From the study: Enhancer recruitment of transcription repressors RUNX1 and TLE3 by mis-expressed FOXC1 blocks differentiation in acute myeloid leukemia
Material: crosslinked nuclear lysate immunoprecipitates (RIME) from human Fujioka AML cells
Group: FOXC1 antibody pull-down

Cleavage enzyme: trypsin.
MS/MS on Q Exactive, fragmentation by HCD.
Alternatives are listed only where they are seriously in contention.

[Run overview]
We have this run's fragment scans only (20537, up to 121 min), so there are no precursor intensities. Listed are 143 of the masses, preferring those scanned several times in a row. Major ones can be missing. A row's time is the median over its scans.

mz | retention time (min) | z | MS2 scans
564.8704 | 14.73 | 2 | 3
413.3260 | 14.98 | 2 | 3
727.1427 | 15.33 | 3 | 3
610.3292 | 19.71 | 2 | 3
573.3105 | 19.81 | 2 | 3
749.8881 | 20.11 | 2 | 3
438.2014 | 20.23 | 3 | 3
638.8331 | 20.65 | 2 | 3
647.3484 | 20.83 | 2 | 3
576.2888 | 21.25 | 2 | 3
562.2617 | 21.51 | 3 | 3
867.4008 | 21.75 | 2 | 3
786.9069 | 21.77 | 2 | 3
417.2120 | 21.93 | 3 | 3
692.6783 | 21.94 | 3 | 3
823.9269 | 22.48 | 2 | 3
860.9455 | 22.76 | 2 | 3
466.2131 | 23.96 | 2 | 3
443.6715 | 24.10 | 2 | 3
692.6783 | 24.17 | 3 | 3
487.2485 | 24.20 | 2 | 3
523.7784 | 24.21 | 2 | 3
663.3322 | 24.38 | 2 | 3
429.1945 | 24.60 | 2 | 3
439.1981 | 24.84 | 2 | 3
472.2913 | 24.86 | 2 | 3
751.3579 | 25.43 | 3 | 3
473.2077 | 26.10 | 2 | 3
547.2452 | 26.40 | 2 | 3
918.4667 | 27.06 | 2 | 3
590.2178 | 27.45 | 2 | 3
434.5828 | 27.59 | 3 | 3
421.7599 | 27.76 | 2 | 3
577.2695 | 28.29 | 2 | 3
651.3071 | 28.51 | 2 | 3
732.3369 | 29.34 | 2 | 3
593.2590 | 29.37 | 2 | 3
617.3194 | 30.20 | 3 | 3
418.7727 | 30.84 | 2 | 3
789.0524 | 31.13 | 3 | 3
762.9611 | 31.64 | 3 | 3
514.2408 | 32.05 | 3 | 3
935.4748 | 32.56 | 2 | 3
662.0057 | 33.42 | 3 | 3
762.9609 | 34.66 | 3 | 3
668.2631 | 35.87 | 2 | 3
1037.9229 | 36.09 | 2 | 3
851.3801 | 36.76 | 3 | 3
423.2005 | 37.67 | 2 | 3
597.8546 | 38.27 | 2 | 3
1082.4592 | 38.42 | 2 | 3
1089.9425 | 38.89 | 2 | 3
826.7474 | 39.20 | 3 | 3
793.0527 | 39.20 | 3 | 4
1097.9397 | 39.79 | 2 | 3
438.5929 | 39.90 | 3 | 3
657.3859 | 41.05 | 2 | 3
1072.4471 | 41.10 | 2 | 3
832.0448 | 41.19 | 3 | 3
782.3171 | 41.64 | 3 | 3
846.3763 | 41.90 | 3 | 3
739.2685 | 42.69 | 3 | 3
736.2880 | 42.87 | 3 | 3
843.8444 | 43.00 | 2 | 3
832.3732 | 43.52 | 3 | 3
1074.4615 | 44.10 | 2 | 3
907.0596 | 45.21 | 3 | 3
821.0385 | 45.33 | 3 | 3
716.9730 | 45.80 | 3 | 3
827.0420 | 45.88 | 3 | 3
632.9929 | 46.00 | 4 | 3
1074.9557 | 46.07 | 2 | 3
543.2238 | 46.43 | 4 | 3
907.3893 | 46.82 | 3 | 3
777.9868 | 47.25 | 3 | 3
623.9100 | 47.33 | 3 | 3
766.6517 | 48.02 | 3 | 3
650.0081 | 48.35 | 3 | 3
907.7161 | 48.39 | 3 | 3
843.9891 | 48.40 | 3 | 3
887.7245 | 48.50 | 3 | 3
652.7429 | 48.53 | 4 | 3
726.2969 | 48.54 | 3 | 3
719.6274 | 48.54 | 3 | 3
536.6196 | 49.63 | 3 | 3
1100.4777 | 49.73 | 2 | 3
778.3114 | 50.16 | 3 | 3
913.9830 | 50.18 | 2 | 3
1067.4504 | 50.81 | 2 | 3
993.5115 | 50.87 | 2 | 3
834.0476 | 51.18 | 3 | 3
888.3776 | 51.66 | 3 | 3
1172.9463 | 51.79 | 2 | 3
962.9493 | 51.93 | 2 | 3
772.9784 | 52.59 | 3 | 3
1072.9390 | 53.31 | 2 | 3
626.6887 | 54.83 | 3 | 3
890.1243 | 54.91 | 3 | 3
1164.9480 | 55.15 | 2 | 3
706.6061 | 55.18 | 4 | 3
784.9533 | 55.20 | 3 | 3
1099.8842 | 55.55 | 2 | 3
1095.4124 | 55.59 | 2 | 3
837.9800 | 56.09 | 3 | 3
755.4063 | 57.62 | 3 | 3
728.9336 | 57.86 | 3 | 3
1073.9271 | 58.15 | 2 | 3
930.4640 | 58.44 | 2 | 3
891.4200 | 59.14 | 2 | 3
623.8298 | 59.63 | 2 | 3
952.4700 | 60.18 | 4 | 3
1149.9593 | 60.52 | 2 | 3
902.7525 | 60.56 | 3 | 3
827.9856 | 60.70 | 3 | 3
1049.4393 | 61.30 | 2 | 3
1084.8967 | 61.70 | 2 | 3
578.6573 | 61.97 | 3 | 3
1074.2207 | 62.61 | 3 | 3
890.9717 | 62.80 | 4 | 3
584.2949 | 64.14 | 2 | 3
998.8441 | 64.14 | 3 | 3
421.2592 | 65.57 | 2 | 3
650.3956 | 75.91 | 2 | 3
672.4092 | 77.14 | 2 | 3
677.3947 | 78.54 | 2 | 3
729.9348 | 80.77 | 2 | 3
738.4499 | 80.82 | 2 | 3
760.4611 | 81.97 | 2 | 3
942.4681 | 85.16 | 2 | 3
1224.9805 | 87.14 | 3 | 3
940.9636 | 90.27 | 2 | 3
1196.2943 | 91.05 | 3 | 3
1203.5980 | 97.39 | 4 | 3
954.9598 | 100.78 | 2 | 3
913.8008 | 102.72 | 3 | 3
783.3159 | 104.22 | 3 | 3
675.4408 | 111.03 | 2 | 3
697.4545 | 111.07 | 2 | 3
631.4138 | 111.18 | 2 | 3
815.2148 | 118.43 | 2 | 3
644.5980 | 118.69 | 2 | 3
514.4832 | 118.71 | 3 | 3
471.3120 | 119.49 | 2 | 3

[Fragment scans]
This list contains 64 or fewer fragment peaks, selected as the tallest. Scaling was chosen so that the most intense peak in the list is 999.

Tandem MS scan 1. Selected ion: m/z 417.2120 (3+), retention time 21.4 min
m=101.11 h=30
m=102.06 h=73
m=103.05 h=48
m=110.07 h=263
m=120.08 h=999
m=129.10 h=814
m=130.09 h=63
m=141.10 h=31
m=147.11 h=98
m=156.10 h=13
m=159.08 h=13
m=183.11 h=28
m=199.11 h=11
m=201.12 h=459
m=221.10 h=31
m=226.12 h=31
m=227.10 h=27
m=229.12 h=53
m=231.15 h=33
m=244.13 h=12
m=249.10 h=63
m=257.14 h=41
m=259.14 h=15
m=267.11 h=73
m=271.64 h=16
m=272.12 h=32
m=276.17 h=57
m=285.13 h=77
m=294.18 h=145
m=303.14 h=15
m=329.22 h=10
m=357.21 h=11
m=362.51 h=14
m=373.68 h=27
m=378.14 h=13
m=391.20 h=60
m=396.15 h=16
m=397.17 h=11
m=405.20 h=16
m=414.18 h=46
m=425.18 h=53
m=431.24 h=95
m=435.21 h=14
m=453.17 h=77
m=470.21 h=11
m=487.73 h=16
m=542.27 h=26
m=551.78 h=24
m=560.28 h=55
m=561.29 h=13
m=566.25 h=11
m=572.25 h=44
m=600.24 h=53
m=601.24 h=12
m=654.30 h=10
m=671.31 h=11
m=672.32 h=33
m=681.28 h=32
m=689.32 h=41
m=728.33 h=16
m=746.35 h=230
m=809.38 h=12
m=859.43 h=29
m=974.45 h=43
Best candidate: FKDLGEEHFK
Confidence: 0.99
Fragment matches:
m=101.11 h=30 = K immonium
m=102.06 h=73 = E immonium
m=103.05 h=48 = none
m=110.07 h=263 = H immonium
m=120.08 h=999 = F immonium
m=129.10 h=814 = y1-H2O
m=130.09 h=63 = y1-NH3
m=141.10 h=31 = none
m=147.11 h=98 = y1
m=156.10 h=13 = none
m=159.08 h=13 = none
m=183.11 h=28 = none
m=199.11 h=11 = none
m=201.12 h=459 = internal-DL-CO
m=221.10 h=31 = none
m=226.12 h=31 = none
m=227.10 h=27 = none
m=229.12 h=53 = internal-DL
m=231.15 h=33 = none
m=244.13 h=12 = b4-NH3++
m=249.10 h=63 = internal-EH-H2O
m=257.14 h=41 = internal-HF-CO
m=259.14 h=15 = b2-NH3
m=267.11 h=73 = internal-EH
m=271.64 h=16 = y4-H2O++
m=272.12 h=32 = none
m=276.17 h=57 = b2
m=285.13 h=77 = internal-HF
m=294.18 h=145 = y2
m=303.14 h=15 = none
m=329.22 h=10 = none
m=357.21 h=11 = internal-KDL
m=362.51 h=14 = none
m=373.68 h=27 = y6++
m=378.14 h=13 = internal-EEH-H2O
m=391.20 h=60 = b3
m=396.15 h=16 = internal-EEH
m=397.17 h=11 = none
m=405.20 h=16 = none
m=414.18 h=46 = internal-EHF
m=425.18 h=53 = none
m=431.24 h=95 = y3
m=435.21 h=14 = none
m=453.17 h=77 = internal-GEEH
m=470.21 h=11 = b8-NH3++
m=487.73 h=16 = y8++
m=542.27 h=26 = y4-H2O
m=551.78 h=24 = y9++
m=560.28 h=55 = y4
m=561.29 h=13 = b5
m=566.25 h=11 = none
m=572.25 h=44 = none
m=600.24 h=53 = none
m=601.24 h=12 = none
m=654.30 h=10 = none
m=671.31 h=11 = y5-H2O
m=672.32 h=33 = none
m=681.28 h=32 = none
m=689.32 h=41 = y5
m=728.33 h=16 = y6-H2O
m=746.35 h=230 = y6
m=809.38 h=12 = none
m=859.43 h=29 = y7
m=974.45 h=43 = y8

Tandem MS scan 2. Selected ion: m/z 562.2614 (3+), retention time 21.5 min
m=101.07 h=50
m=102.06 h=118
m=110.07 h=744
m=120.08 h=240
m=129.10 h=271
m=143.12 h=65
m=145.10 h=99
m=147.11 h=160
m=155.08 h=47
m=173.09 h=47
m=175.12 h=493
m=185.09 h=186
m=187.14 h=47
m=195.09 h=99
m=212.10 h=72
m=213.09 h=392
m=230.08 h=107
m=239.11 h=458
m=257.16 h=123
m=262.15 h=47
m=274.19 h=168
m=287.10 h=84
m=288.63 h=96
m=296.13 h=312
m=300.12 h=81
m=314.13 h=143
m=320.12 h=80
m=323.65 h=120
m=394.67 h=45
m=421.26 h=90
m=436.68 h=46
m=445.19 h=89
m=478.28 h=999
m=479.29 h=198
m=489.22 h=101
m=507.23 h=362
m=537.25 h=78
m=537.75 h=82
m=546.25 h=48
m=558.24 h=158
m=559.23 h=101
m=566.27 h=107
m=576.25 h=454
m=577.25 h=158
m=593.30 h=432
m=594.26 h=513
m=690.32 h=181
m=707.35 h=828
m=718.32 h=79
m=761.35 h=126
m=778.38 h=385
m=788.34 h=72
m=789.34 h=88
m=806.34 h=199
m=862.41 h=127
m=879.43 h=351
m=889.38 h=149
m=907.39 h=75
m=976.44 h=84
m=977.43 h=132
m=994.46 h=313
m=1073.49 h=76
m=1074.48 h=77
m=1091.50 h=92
Best candidate: HTGPNSPDTANDGFVR
Confidence: 0.99
Fragment matches:
m=101.07 h=50 = none
m=102.06 h=118 = none
m=110.07 h=744 = H immonium
m=120.08 h=240 = F immonium
m=129.10 h=271 = none
m=143.12 h=65 = none
m=145.10 h=99 = internal-TA-CO
m=147.11 h=160 = none
m=155.08 h=47 = internal-GP
m=173.09 h=47 = internal-TA
m=175.12 h=493 = y1
m=185.09 h=186 = internal-SP
m=187.14 h=47 = none
m=195.09 h=99 = none
m=212.10 h=72 = internal-PN
m=213.09 h=392 = internal-PD
m=230.08 h=107 = internal-ND
m=239.11 h=458 = b2
m=257.16 h=123 = y2-NH3
m=262.15 h=47 = none
m=274.19 h=168 = y2
m=287.10 h=84 = internal-NDG
m=288.63 h=96 = b6-H2O++
m=296.13 h=312 = internal-PDT-H2O
m=300.12 h=81 = internal-SPD
m=314.13 h=143 = internal-PDT
m=320.12 h=80 = internal-DGF
m=323.65 h=120 = none
m=394.67 h=45 = b8-H2O++
m=421.26 h=90 = y3
m=436.68 h=46 = none
m=445.19 h=89 = b9-H2O++
m=478.28 h=999 = y4
m=479.29 h=198 = none
m=489.22 h=101 = b5-H2O
m=507.23 h=362 = b5
m=537.25 h=78 = y10-H2O++
m=537.75 h=82 = y10-H2O++ iso1
m=546.25 h=48 = y10++
m=558.24 h=158 = none
m=559.23 h=101 = none
m=566.27 h=107 = a6
m=576.25 h=454 = b6-H2O
m=577.25 h=158 = none
m=593.30 h=432 = y5
m=594.26 h=513 = b6
m=690.32 h=181 = y6-NH3
m=707.35 h=828 = y6
m=718.32 h=79 = none
m=761.35 h=126 = y7-NH3
m=778.38 h=385 = y7
m=788.34 h=72 = b8-H2O
m=789.34 h=88 = none
m=806.34 h=199 = b8
m=862.41 h=127 = y8-NH3
m=879.43 h=351 = y8
m=889.38 h=149 = b9-H2O
m=907.39 h=75 = b9
m=976.44 h=84 = y9-H2O
m=977.43 h=132 = y9-NH3
m=994.46 h=313 = y9
m=1073.49 h=76 = y10-H2O
m=1074.48 h=77 = y10-NH3
m=1091.50 h=92 = y10

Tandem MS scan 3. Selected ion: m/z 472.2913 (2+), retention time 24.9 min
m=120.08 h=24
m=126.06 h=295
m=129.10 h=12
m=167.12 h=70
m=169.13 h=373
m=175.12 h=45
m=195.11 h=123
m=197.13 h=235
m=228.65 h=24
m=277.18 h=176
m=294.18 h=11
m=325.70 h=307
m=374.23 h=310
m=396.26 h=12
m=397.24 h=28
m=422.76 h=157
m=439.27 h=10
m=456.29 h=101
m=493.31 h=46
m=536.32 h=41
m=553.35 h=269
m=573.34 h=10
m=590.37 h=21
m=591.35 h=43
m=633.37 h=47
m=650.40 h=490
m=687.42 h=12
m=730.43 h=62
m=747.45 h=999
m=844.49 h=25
Best candidate: VPPPPPIAR
Confidence: 0.99
Fragment matches:
m=120.08 h=24 = none
m=126.06 h=295 = none
m=129.10 h=12 = none
m=167.12 h=70 = internal-PP-CO
m=169.13 h=373 = a2
m=175.12 h=45 = y1
m=195.11 h=123 = internal-PP
m=197.13 h=235 = b2
m=228.65 h=24 = y4++
m=277.18 h=176 = y5++
m=294.18 h=11 = b3
m=325.70 h=307 = y6++
m=374.23 h=310 = y7++
m=396.26 h=12 = none
m=397.24 h=28 = none
m=422.76 h=157 = y8++
m=439.27 h=10 = y4-NH3
m=456.29 h=101 = y4
m=493.31 h=46 = none
m=536.32 h=41 = y5-NH3
m=553.35 h=269 = y5
m=573.34 h=10 = internal-PPPPIA
m=590.37 h=21 = none
m=591.35 h=43 = none
m=633.37 h=47 = y6-NH3
m=650.40 h=490 = y6
m=687.42 h=12 = none
m=730.43 h=62 = y7-NH3
m=747.45 h=999 = y7
m=844.49 h=25 = none

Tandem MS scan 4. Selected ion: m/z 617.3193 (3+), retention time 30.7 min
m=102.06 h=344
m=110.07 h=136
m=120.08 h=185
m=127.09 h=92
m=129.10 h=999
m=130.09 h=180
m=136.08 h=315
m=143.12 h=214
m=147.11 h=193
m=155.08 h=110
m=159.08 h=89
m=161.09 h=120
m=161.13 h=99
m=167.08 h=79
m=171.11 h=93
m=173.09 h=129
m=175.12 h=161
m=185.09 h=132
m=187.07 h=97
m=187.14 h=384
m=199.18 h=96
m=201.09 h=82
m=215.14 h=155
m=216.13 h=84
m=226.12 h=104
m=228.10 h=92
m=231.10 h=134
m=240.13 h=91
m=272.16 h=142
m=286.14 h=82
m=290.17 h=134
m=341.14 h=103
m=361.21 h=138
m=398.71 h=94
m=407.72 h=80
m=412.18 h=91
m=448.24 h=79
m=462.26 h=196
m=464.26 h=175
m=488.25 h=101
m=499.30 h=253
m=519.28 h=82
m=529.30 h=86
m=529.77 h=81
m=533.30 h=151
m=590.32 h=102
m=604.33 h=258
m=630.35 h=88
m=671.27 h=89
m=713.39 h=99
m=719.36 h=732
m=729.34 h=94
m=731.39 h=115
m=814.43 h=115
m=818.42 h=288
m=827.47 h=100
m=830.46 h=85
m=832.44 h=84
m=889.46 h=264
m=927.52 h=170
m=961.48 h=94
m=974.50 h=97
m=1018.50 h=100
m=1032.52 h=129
Best candidate: TLKGETTTEAVDAATAE(me)K
Confidence: 0.90
Fragment matches:
m=102.06 h=344 = E immonium
m=110.07 h=136 = none
m=120.08 h=185 = none
m=127.09 h=92 = none
m=129.10 h=999 = y1-H2O
m=130.09 h=180 = y1-NH3
m=136.08 h=315 = none
m=143.12 h=214 = internal-AV-CO
m=147.11 h=193 = y1
m=155.08 h=110 = internal-AT-H2O
m=159.08 h=89 = internal-GE-CO
m=161.09 h=120 = none
m=161.13 h=99 = none
m=167.08 h=79 = none
m=171.11 h=93 = internal-AV
m=173.09 h=129 = internal-AT
m=175.12 h=161 = none
m=185.09 h=132 = none
m=187.07 h=97 = internal-GE
m=187.14 h=384 = a2
m=199.18 h=96 = none
m=201.09 h=82 = internal-EA
m=215.14 h=155 = b2
m=216.13 h=84 = none
m=226.12 h=104 = none
m=228.10 h=92 = none
m=231.10 h=134 = internal-ET
m=240.13 h=91 = none
m=272.16 h=142 = y2-H2O
m=286.14 h=82 = internal-AVD
m=290.17 h=134 = y2
m=341.14 h=103 = none
m=361.21 h=138 = y3
m=398.71 h=94 = none
m=407.72 h=80 = b8-H2O++
m=412.18 h=91 = none
m=448.24 h=79 = none
m=462.26 h=196 = y4
m=464.26 h=175 = none
m=488.25 h=101 = none
m=499.30 h=253 = none
m=519.28 h=82 = none
m=529.30 h=86 = b5
m=529.77 h=81 = none
m=533.30 h=151 = y5
m=590.32 h=102 = none
m=604.33 h=258 = y6
m=630.35 h=88 = b6
m=671.27 h=89 = none
m=713.39 h=99 = b7-H2O
m=719.36 h=732 = y7
m=729.34 h=94 = none
m=731.39 h=115 = b7
m=814.43 h=115 = b8-H2O
m=818.42 h=288 = y8
m=827.47 h=100 = none
m=830.46 h=85 = none
m=832.44 h=84 = b8
m=889.46 h=264 = y9
m=927.52 h=170 = none
m=961.48 h=94 = b9
m=974.50 h=97 = none
m=1018.50 h=100 = y10
m=1032.52 h=129 = b10

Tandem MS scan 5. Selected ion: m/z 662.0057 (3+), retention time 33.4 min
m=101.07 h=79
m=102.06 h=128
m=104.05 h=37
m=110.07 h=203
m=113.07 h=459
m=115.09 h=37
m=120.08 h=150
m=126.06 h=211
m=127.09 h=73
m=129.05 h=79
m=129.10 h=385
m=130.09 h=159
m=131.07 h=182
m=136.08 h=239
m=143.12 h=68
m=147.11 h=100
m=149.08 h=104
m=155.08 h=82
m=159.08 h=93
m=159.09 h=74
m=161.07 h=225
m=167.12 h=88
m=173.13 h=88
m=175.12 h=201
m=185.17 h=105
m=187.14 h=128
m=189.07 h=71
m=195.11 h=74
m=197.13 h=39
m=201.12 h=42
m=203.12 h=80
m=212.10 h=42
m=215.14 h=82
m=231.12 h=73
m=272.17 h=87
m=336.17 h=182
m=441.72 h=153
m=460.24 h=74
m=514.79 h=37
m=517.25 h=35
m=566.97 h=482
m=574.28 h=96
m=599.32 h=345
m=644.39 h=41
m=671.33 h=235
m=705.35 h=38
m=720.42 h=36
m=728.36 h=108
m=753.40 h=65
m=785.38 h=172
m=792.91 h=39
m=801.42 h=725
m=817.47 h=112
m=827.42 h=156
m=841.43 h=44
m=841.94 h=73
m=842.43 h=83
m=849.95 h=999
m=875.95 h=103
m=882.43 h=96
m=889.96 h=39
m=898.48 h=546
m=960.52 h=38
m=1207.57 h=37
Best candidate: GMPPPLR(me2)GGPGGPGGPGGPMGR
Confidence: 0.85
Fragment matches:
m=101.07 h=79 = none
m=102.06 h=128 = none
m=104.05 h=37 = M immonium
m=110.07 h=203 = none
m=113.07 h=459 = none
m=115.09 h=37 = none
m=120.08 h=150 = none
m=126.06 h=211 = none
m=127.09 h=73 = internal-GP-CO
m=129.05 h=79 = none
m=129.10 h=385 = none
m=130.09 h=159 = none
m=131.07 h=182 = none
m=136.08 h=239 = none
m=143.12 h=68 = none
m=147.11 h=100 = none
m=149.08 h=104 = none
m=155.08 h=82 = internal-GP
m=159.08 h=93 = none
m=159.09 h=74 = none
m=161.07 h=225 = a2
m=167.12 h=88 = internal-PP-CO
m=173.13 h=88 = none
m=175.12 h=201 = y1
m=185.17 h=105 = none
m=187.14 h=128 = none
m=189.07 h=71 = b2
m=195.11 h=74 = internal-PP
m=197.13 h=39 = none
m=201.12 h=42 = none
m=203.12 h=80 = none
m=212.10 h=42 = internal-GGP
m=215.14 h=82 = none
m=231.12 h=73 = none
m=272.17 h=87 = none
m=336.17 h=182 = y7++
m=441.72 h=153 = y10++
m=460.24 h=74 = y4
m=514.79 h=37 = none
m=517.25 h=35 = y5
m=566.97 h=482 = y19+++
m=574.28 h=96 = y6
m=599.32 h=345 = y20+++
m=644.39 h=41 = none
m=671.33 h=235 = y7
m=705.35 h=38 = none
m=720.42 h=36 = none
m=728.36 h=108 = y8
m=753.40 h=65 = none
m=785.38 h=172 = y9
m=792.91 h=39 = y18-NH3++
m=801.42 h=725 = y18++
m=817.47 h=112 = none
m=827.42 h=156 = none
m=841.43 h=44 = y19-NH3++
m=841.94 h=73 = y19-NH3++ iso1
m=842.43 h=83 = none
m=849.95 h=999 = y19++
m=875.95 h=103 = none
m=882.43 h=96 = y10
m=889.96 h=39 = y20-NH3++
m=898.48 h=546 = y20++
m=960.52 h=38 = none
m=1207.57 h=37 = y15

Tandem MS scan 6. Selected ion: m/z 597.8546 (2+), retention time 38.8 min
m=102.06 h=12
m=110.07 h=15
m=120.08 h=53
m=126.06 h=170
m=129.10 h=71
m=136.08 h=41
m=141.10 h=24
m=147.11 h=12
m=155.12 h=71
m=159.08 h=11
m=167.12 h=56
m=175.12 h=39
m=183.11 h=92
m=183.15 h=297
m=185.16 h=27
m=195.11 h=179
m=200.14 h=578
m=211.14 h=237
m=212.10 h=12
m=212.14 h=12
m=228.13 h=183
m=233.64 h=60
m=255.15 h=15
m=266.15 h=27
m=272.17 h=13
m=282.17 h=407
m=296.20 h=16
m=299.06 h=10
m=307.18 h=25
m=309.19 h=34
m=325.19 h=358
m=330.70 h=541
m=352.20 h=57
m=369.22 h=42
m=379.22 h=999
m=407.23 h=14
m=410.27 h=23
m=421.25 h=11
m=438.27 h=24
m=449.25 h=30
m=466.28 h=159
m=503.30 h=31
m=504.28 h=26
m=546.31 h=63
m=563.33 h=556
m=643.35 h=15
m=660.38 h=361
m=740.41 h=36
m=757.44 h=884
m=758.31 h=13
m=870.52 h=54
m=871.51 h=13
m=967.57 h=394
Best candidate: NLPLPPPPPPR
Confidence: 0.99
Fragment matches:
m=102.06 h=12 = none
m=110.07 h=15 = none
m=120.08 h=53 = none
m=126.06 h=170 = none
m=129.10 h=71 = none
m=136.08 h=41 = none
m=141.10 h=24 = none
m=147.11 h=12 = none
m=155.12 h=71 = none
m=159.08 h=11 = none
m=167.12 h=56 = internal-PP-CO
m=175.12 h=39 = y1
m=183.11 h=92 = none
m=183.15 h=297 = internal-LP-CO
m=185.16 h=27 = none
m=195.11 h=179 = internal-PP
m=200.14 h=578 = a2
m=211.14 h=237 = internal-LP
m=212.10 h=12 = none
m=212.14 h=12 = none
m=228.13 h=183 = b2
m=233.64 h=60 = none
m=255.15 h=15 = y2-NH3
m=266.15 h=27 = none
m=272.17 h=13 = y2
m=282.17 h=407 = y5++
m=296.20 h=16 = none
m=299.06 h=10 = none
m=307.18 h=25 = b3-H2O
m=309.19 h=34 = none
m=325.19 h=358 = b3
m=330.70 h=541 = y6++
m=352.20 h=57 = y3-NH3
m=369.22 h=42 = y3
m=379.22 h=999 = y7++
m=407.23 h=14 = none
m=410.27 h=23 = none
m=421.25 h=11 = b4-NH3
m=438.27 h=24 = b4
m=449.25 h=30 = y4-NH3
m=466.28 h=159 = y4
m=503.30 h=31 = none
m=504.28 h=26 = none
m=546.31 h=63 = y5-NH3
m=563.33 h=556 = y5
m=643.35 h=15 = y6-NH3
m=660.38 h=361 = y6
m=740.41 h=36 = y7-NH3
m=757.44 h=884 = y7
m=758.31 h=13 = none
m=870.52 h=54 = y8
m=871.51 h=13 = none
m=967.57 h=394 = y9

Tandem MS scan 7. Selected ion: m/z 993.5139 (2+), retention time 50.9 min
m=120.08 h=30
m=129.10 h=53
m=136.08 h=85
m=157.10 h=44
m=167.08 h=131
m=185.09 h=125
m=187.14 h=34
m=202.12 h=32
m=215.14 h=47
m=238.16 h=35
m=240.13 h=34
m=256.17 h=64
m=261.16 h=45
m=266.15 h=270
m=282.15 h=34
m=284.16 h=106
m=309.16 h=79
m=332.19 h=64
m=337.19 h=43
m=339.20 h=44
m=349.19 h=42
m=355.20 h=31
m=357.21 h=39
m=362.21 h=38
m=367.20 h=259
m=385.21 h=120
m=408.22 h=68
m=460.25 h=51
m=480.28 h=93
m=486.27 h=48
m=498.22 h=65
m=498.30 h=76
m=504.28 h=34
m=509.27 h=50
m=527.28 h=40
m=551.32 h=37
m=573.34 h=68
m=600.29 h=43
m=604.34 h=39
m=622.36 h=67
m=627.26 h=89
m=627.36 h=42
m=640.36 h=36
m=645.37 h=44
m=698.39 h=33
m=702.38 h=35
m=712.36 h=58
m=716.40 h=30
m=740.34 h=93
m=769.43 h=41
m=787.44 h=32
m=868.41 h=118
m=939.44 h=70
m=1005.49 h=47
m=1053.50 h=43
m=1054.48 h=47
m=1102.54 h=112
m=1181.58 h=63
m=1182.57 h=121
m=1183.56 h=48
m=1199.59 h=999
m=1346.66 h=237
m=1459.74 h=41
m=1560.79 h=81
Best candidate: AAPSVTLFPPSSEELQANK
Confidence: 0.99
Fragment matches:
m=120.08 h=30 = F immonium
m=129.10 h=53 = y1-H2O
m=136.08 h=85 = none
m=157.10 h=44 = internal-PS-CO
m=167.08 h=131 = internal-PS-H2O
m=185.09 h=125 = internal-PS
m=187.14 h=34 = internal-TL-CO
m=202.12 h=32 = none
m=215.14 h=47 = internal-TL
m=238.16 h=35 = none
m=240.13 h=34 = b3
m=256.17 h=64 = none
m=261.16 h=45 = y2
m=266.15 h=270 = internal-PSV-H2O
m=282.15 h=34 = internal-PPS
m=284.16 h=106 = internal-PSV
m=309.16 h=79 = b4-H2O
m=332.19 h=64 = y3
m=337.19 h=43 = none
m=339.20 h=44 = none
m=349.19 h=42 = none
m=355.20 h=31 = internal-APSV
m=357.21 h=39 = none
m=362.21 h=38 = internal-TLF
m=367.20 h=259 = none
m=385.21 h=120 = internal-PSVT
m=408.22 h=68 = b5-H2O
m=460.25 h=51 = y4
m=480.28 h=93 = none
m=486.27 h=48 = none
m=498.22 h=65 = internal-PPSSE
m=498.30 h=76 = internal-PSVTL
m=504.28 h=34 = none
m=509.27 h=50 = b6-H2O
m=527.28 h=40 = b6
m=551.32 h=37 = none
m=573.34 h=68 = y5
m=600.29 h=43 = y11++
m=604.34 h=39 = none
m=622.36 h=67 = b7-H2O
m=627.26 h=89 = internal-PPSSEE
m=627.36 h=42 = none
m=640.36 h=36 = b7
m=645.37 h=44 = none
m=698.39 h=33 = none
m=702.38 h=35 = y6
m=712.36 h=58 = none
m=716.40 h=30 = none
m=740.34 h=93 = none
m=769.43 h=41 = b8-H2O
m=787.44 h=32 = b8
m=868.41 h=118 = none
m=939.44 h=70 = none
m=1005.49 h=47 = y9
m=1053.50 h=43 = none
m=1054.48 h=47 = none
m=1102.54 h=112 = y10
m=1181.58 h=63 = y11-H2O
m=1182.57 h=121 = y11-NH3
m=1183.56 h=48 = none
m=1199.59 h=999 = y11
m=1346.66 h=237 = y12
m=1459.74 h=41 = y13
m=1560.79 h=81 = y14

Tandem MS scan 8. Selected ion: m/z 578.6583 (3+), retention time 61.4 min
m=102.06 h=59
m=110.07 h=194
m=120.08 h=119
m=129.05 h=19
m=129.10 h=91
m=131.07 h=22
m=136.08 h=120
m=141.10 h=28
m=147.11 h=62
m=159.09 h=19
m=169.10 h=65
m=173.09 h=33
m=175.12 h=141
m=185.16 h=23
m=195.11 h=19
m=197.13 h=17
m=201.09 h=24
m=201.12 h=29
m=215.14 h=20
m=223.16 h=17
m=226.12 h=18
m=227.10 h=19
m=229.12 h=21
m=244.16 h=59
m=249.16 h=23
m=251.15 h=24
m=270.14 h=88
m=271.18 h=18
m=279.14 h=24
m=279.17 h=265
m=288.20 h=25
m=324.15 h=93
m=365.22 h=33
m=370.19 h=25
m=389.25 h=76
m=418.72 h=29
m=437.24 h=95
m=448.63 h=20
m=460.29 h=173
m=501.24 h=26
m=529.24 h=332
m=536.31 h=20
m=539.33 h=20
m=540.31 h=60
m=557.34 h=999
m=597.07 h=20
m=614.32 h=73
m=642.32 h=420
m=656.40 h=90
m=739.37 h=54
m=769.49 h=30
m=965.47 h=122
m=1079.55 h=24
Best candidate: DYLHLPPEIVPATLR
Confidence: 0.99
Fragment matches:
m=102.06 h=59 = E immonium
m=110.07 h=194 = H immonium
m=120.08 h=119 = none
m=129.05 h=19 = none
m=129.10 h=91 = none
m=131.07 h=22 = none
m=136.08 h=120 = Y immonium
m=141.10 h=28 = internal-PA-CO
m=147.11 h=62 = none
m=159.09 h=19 = none
m=169.10 h=65 = internal-PA
m=173.09 h=33 = internal-AT
m=175.12 h=141 = y1
m=185.16 h=23 = none
m=195.11 h=19 = internal-PP
m=197.13 h=17 = internal-VP
m=201.09 h=24 = none
m=201.12 h=29 = none
m=215.14 h=20 = internal-TL
m=223.16 h=17 = internal-LH-CO
m=226.12 h=18 = none
m=227.10 h=19 = internal-PE
m=229.12 h=21 = none
m=244.16 h=59 = none
m=249.16 h=23 = none
m=251.15 h=24 = internal-LH
m=270.14 h=88 = internal-PAT
m=271.18 h=18 = y2-NH3
m=279.14 h=24 = none
m=279.17 h=265 = y5++
m=288.20 h=25 = y2
m=324.15 h=93 = internal-PPE
m=365.22 h=33 = none
m=370.19 h=25 = b6++
m=389.25 h=76 = y3
m=418.72 h=29 = b7++
m=437.24 h=95 = internal-LPPE
m=448.63 h=20 = none
m=460.29 h=173 = y4
m=501.24 h=26 = a4
m=529.24 h=332 = b4
m=536.31 h=20 = none
m=539.33 h=20 = y5-H2O
m=540.31 h=60 = y5-NH3
m=557.34 h=999 = y5
m=597.07 h=20 = none
m=614.32 h=73 = a5
m=642.32 h=420 = b5
m=656.40 h=90 = y6
m=739.37 h=54 = b6
m=769.49 h=30 = y7
m=965.47 h=122 = b8
m=1079.55 h=24 = none

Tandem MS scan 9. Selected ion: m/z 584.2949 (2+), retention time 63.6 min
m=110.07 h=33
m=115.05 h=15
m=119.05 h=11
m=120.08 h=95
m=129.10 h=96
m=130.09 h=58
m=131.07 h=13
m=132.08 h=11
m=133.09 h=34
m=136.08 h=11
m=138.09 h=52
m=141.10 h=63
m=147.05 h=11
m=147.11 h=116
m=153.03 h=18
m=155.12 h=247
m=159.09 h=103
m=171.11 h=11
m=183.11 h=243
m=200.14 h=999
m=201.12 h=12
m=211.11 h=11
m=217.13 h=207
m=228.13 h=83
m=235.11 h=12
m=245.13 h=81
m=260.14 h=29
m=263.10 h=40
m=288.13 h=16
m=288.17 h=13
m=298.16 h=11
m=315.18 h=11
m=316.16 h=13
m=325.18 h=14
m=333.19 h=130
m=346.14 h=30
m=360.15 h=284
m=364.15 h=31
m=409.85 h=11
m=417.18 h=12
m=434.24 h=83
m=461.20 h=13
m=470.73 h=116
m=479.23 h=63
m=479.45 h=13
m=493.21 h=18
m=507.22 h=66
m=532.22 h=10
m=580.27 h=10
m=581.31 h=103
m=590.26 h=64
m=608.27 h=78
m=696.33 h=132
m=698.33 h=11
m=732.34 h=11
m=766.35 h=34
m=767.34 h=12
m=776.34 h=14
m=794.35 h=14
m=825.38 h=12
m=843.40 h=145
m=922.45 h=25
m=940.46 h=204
Best candidate: NLPFDFTWK
Confidence: 0.99
Fragment matches:
m=110.07 h=33 = none
m=115.05 h=15 = none
m=119.05 h=11 = none
m=120.08 h=95 = F immonium
m=129.10 h=96 = y1-H2O
m=130.09 h=58 = y1-NH3
m=131.07 h=13 = none
m=132.08 h=11 = none
m=133.09 h=34 = none
m=136.08 h=11 = none
m=138.09 h=52 = none
m=141.10 h=63 = none
m=147.05 h=11 = none
m=147.11 h=116 = y1
m=153.03 h=18 = none
m=155.12 h=247 = none
m=159.09 h=103 = W immonium
m=171.11 h=11 = none
m=183.11 h=243 = none
m=200.14 h=999 = a2
m=201.12 h=12 = none
m=211.11 h=11 = b2-NH3
m=217.13 h=207 = internal-PF-CO
m=228.13 h=83 = b2
m=235.11 h=12 = internal-FD-CO
m=245.13 h=81 = internal-PF
m=260.14 h=29 = internal-TW-CO
m=263.10 h=40 = internal-FD
m=288.13 h=16 = internal-TW
m=288.17 h=13 = none
m=298.16 h=11 = none
m=315.18 h=11 = y2-H2O
m=316.16 h=13 = y2-NH3
m=325.18 h=14 = b3
m=333.19 h=130 = y2
m=346.14 h=30 = internal-DFT-H2O
m=360.15 h=284 = internal-PFD
m=364.15 h=31 = internal-DFT
m=409.85 h=11 = none
m=417.18 h=12 = none
m=434.24 h=83 = y3
m=461.20 h=13 = none
m=470.73 h=116 = y7++
m=479.23 h=63 = none
m=479.45 h=13 = none
m=493.21 h=18 = none
m=507.22 h=66 = internal-PFDF
m=532.22 h=10 = none
m=580.27 h=10 = none
m=581.31 h=103 = y4
m=590.26 h=64 = none
m=608.27 h=78 = internal-PFDFT
m=696.33 h=132 = y5
m=698.33 h=11 = none
m=732.34 h=11 = none
m=766.35 h=34 = none
m=767.34 h=12 = none
m=776.34 h=14 = none
m=794.35 h=14 = internal-PFDFTW
m=825.38 h=12 = none
m=843.40 h=145 = y6
m=922.45 h=25 = y7-H2O
m=940.46 h=204 = y7

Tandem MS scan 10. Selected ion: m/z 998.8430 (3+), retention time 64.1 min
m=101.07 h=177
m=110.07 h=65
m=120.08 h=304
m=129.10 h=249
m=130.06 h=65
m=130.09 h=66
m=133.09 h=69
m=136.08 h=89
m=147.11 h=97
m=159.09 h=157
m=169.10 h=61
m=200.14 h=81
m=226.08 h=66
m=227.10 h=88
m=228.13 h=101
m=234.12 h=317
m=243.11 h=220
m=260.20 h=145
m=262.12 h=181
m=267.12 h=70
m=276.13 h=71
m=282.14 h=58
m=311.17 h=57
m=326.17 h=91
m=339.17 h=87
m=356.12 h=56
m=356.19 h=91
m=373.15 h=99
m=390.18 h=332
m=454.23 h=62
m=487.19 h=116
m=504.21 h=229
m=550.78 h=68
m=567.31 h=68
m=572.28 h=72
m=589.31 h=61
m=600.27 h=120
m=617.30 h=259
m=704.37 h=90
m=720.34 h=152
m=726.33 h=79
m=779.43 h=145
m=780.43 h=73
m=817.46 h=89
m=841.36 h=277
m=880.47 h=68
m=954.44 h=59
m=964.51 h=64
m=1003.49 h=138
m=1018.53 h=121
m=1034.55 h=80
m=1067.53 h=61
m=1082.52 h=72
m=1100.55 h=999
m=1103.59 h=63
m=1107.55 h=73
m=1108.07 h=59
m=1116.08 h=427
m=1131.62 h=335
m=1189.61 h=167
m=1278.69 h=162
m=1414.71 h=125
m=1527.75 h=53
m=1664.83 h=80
Best candidate: NFQNIFPPSATLHLSNIPPSVSEEDLK
Confidence: 0.99
Fragment matches:
m=101.07 h=177 = Q immonium
m=110.07 h=65 = H immonium
m=120.08 h=304 = F immonium
m=129.10 h=249 = y1-H2O
m=130.06 h=65 = none
m=130.09 h=66 = y1-NH3
m=133.09 h=69 = none
m=136.08 h=89 = none
m=147.11 h=97 = y1
m=159.09 h=157 = none
m=169.10 h=61 = none
m=200.14 h=81 = internal-NI-CO
m=226.08 h=66 = none
m=227.10 h=88 = none
m=228.13 h=101 = internal-NI
m=234.12 h=317 = a2
m=243.11 h=220 = internal-QN
m=260.20 h=145 = y2
m=262.12 h=181 = b2
m=267.12 h=70 = none
m=276.13 h=71 = internal-FQ
m=282.14 h=58 = internal-PPS
m=311.17 h=57 = none
m=326.17 h=91 = none
m=339.17 h=87 = none
m=356.12 h=56 = none
m=356.19 h=91 = internal-QNI
m=373.15 h=99 = b3-NH3
m=390.18 h=332 = b3
m=454.23 h=62 = internal-PPSAT
m=487.19 h=116 = b4-NH3
m=504.21 h=229 = b4
m=550.78 h=68 = y10++
m=567.31 h=68 = internal-PPSATL
m=572.28 h=72 = none
m=589.31 h=61 = a5
m=600.27 h=120 = b5-NH3
m=617.30 h=259 = b5
m=704.37 h=90 = none
m=720.34 h=152 = y6
m=726.33 h=79 = none
m=779.43 h=145 = none
m=780.43 h=73 = none
m=817.46 h=89 = none
m=841.36 h=277 = none
m=880.47 h=68 = y16-H2O++
m=954.44 h=59 = none
m=964.51 h=64 = none
m=1003.49 h=138 = y9
m=1018.53 h=121 = none
m=1034.55 h=80 = none
m=1067.53 h=61 = none
m=1082.52 h=72 = y10-H2O
m=1100.55 h=999 = y10
m=1103.59 h=63 = none
m=1107.55 h=73 = y21-NH3++
m=1108.07 h=59 = none
m=1116.08 h=427 = y21++
m=1131.62 h=335 = none
m=1189.61 h=167 = y22++
m=1278.69 h=162 = none
m=1414.71 h=125 = y13
m=1527.75 h=53 = none
m=1664.83 h=80 = y15

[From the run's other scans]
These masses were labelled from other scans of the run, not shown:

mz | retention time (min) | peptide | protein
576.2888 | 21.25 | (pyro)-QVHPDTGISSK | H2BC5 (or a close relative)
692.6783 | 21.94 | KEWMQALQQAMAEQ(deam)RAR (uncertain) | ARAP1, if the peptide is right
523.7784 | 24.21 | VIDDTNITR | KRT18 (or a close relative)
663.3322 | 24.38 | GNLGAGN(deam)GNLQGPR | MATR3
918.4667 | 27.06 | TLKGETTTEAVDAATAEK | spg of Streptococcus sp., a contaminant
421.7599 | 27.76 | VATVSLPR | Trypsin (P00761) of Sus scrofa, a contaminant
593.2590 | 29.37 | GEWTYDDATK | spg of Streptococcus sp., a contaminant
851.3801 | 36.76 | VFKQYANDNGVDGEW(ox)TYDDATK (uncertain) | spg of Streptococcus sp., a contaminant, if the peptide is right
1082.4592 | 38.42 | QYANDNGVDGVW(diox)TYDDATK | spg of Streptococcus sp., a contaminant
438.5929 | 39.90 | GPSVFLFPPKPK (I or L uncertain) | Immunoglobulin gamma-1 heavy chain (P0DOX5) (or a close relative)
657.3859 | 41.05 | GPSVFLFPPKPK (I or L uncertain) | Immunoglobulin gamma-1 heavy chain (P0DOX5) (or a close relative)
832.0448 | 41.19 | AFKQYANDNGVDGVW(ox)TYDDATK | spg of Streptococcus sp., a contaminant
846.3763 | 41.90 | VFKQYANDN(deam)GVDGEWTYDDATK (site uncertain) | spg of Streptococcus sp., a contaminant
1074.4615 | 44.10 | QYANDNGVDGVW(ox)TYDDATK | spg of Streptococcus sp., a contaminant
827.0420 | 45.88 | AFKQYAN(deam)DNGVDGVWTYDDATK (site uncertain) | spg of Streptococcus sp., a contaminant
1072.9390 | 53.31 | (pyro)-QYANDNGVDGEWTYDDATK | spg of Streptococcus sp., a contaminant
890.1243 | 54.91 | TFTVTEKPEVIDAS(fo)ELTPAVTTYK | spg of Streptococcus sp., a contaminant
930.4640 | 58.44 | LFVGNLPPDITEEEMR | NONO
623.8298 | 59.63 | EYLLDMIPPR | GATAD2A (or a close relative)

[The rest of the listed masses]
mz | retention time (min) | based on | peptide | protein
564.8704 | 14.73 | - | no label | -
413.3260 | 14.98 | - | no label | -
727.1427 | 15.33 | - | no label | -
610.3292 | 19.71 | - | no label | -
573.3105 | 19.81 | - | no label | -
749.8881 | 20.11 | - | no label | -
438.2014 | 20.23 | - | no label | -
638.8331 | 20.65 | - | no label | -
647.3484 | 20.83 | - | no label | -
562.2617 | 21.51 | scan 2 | HTGPNSPDTANDGFVR | HNRNPH1 (or a close relative)
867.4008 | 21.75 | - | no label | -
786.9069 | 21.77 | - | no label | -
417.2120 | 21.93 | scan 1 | FKDLGEEHFK | ALB of Bos taurus, a contaminant
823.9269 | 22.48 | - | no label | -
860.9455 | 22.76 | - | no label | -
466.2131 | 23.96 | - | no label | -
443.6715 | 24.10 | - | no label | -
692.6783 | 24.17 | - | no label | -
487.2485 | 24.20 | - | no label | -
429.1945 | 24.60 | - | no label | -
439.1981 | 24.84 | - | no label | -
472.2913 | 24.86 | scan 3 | VPPPPPIAR | HNRNPC
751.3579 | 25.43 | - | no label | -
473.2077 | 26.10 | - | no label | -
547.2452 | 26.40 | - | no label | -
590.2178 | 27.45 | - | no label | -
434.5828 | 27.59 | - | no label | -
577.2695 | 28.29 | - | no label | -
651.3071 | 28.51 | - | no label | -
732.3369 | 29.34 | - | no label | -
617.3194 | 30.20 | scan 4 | TLKGETTTEAVDAATAE(me)K | spg of Streptococcus sp., a contaminant
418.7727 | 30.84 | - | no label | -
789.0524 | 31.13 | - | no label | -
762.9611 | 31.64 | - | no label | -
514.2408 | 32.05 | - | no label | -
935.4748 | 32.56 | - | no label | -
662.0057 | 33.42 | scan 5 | GMPPPLR(me2)GGPGGPGGPGGPMGR | EWSR1
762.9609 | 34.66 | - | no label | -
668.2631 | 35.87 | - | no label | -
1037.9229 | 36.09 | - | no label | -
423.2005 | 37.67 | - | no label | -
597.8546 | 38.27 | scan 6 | NLPLPPPPPPR | HNRNPK
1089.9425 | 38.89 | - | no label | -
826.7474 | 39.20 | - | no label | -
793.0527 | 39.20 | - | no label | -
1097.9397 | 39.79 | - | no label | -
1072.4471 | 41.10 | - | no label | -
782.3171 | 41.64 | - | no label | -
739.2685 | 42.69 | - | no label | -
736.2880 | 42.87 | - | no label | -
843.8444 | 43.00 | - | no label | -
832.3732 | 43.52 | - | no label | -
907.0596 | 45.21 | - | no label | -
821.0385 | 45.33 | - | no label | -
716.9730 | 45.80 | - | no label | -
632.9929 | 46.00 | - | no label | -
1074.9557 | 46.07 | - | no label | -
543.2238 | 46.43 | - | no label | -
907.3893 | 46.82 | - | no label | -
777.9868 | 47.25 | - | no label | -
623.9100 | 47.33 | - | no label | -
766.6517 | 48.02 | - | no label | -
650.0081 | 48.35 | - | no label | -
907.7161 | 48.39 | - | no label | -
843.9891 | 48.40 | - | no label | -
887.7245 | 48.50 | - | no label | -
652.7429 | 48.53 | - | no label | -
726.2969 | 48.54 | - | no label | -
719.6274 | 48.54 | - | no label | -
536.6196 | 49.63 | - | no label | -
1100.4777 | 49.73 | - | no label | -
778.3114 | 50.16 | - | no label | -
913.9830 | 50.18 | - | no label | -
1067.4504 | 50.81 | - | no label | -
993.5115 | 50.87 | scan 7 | AAPSVTLFPPSSEELQANK | IGLC2 (or a close relative)
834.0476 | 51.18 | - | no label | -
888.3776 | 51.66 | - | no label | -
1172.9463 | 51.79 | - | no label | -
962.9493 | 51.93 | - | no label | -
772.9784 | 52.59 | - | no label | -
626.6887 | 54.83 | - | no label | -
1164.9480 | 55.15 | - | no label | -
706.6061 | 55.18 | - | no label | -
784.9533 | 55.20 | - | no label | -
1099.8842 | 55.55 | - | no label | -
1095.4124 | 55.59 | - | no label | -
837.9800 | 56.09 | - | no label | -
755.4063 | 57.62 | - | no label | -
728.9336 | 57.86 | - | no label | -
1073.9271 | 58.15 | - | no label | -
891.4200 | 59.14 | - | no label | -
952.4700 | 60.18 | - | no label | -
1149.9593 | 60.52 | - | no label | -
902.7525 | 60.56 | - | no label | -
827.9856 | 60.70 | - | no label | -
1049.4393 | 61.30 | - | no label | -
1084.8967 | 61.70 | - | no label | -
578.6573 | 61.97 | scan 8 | DYLHLPPEIVPATLR | RPS10
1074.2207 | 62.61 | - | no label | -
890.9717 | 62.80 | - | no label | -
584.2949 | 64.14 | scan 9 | NLPFDFTWK | HNRNPM
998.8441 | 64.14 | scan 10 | NFQNIFPPSATLHLSNIPPSVSEEDLK | PTBP1
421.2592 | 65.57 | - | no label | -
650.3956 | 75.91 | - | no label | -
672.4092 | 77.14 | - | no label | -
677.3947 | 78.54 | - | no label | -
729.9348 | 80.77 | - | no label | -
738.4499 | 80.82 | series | probably an ethoxylated polymer, in a series 44.026 Da apart in neutral mass | -
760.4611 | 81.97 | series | probably an ethoxylated polymer, in a series 44.026 Da apart in neutral mass | -
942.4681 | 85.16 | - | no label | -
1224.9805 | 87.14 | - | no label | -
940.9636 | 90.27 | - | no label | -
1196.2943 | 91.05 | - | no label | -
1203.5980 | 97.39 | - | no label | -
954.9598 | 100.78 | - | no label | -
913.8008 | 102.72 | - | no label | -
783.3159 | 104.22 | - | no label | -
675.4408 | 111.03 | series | probably an ethoxylated polymer, in a series 44.026 Da apart in neutral mass | -
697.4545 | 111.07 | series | probably an ethoxylated polymer, in a series 44.026 Da apart in neutral mass | -
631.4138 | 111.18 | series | probably an ethoxylated polymer, in a series 44.026 Da apart in neutral mass | -
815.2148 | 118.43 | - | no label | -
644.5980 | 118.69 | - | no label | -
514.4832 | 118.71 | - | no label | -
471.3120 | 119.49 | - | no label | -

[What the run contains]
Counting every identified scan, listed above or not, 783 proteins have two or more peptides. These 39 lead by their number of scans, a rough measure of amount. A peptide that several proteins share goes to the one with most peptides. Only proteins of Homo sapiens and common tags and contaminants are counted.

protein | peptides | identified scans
Immunoglobulin G-binding protein G (spg, P06654, Streptococcus sp.), a common contaminant | 76 | 372
Heterogeneous nuclear ribonucleoprotein M (HNRNPM, P52272) | 28 | 56
Keratin, type II cytoskeletal 1 (KRT1, P04264), a common contaminant | 29 | 44
Heterogeneous nuclear ribonucleoprotein A1 (HNRNPA1, P09651) | 23 | 42
Heat shock cognate 71 kDa protein (HSPA8, P11142) | 27 | 41
DNA-dependent protein kinase catalytic subunit (PRKDC, P78527) | 37 | 38
FK506-binding protein 15 (FKBP15, Q5T1M5) | 30 | 38
Protein transport protein Sec16A (SEC16A, O15027) | 34 | 36
Keratin, type I cytoskeletal 9 (KRT9, P35527), a common contaminant | 22 | 36
Albumin (ALB, P02769, Bos taurus), a common contaminant | 19 | 36
Keratin, type II cytoskeletal 2 epidermal (KRT2, P35908), a common contaminant | 26 | 33
Heterogeneous nuclear ribonucleoprotein K (HNRNPK, P61978) | 21 | 33
Keratin, type I cytoskeletal 10 (KRT10, P13645), a common contaminant | 23 | 32
Heterogeneous nuclear ribonucleoprotein U (HNRNPU, Q00839) | 22 | 32
ATP-dependent RNA helicase A (DHX9, Q08211) | 27 | 31
Matrin-3 (MATR3, P43243) | 23 | 31
Poly [ADP-ribose] polymerase 1 (PARP1, P09874) | 30 | 30
Heterogeneous nuclear ribonucleoproteins A2/B1 (HNRNPA2B1, P22626) | 17 | 30
Clathrin heavy chain 1 (CLTC, Q00610) | 29 | 29
Probable ATP-dependent RNA helicase DDX17 (DDX17, Q92841) | 24 | 29
X-ray repair cross-complementing protein 5 (XRCC5, P13010) | 22 | 28
General transcription factor II-I (GTF2I, P78347) | 25 | 27
X-ray repair cross-complementing protein 6 (XRCC6, P12956) | 24 | 27
Far upstream element-binding protein 2 (KHSRP, Q92945) | 19 | 26
Transcription intermediary factor 1-beta (TRIM28, Q13263) | 18 | 26
Heterogeneous nuclear ribonucleoprotein A3 (HNRNPA3, P51991) | 15 | 26
Chromodomain-helicase-DNA-binding protein 4 (CHD4, Q14839) | 23 | 25
Forkhead box protein C1 (FOXC1, Q12948) | 14 | 25
Non-POU domain-containing octamer-binding protein (NONO, Q15233) | 14 | 24
Actin, cytoplasmic 2 (ACTG1, P63261) (or a close relative) | 13 | 24
Polypyrimidine tract-binding protein 1 (PTBP1, P26599) | 13 | 24
Keratin, type II cytoskeletal 8 (KRT8, P05787) | 21 | 23
Heat shock protein HSP 90-beta (HSP90AB1, P08238) | 20 | 23
AT-rich interactive domain-containing protein 3A (ARID3A, Q99856) | 19 | 23
Heterogeneous nuclear ribonucleoproteins C1/C2 (HNRNPC, P07910) | 14 | 23
Nuclear mitotic apparatus protein 1 (NUMA1, Q14980) | 21 | 22
Pyruvate kinase PKM (PKM, P14618) | 19 | 22
Histone H4 (H4C1, P62805) | 13 | 22
DNA replication licensing factor MCM7 (MCM7, P33993) | 20 | 21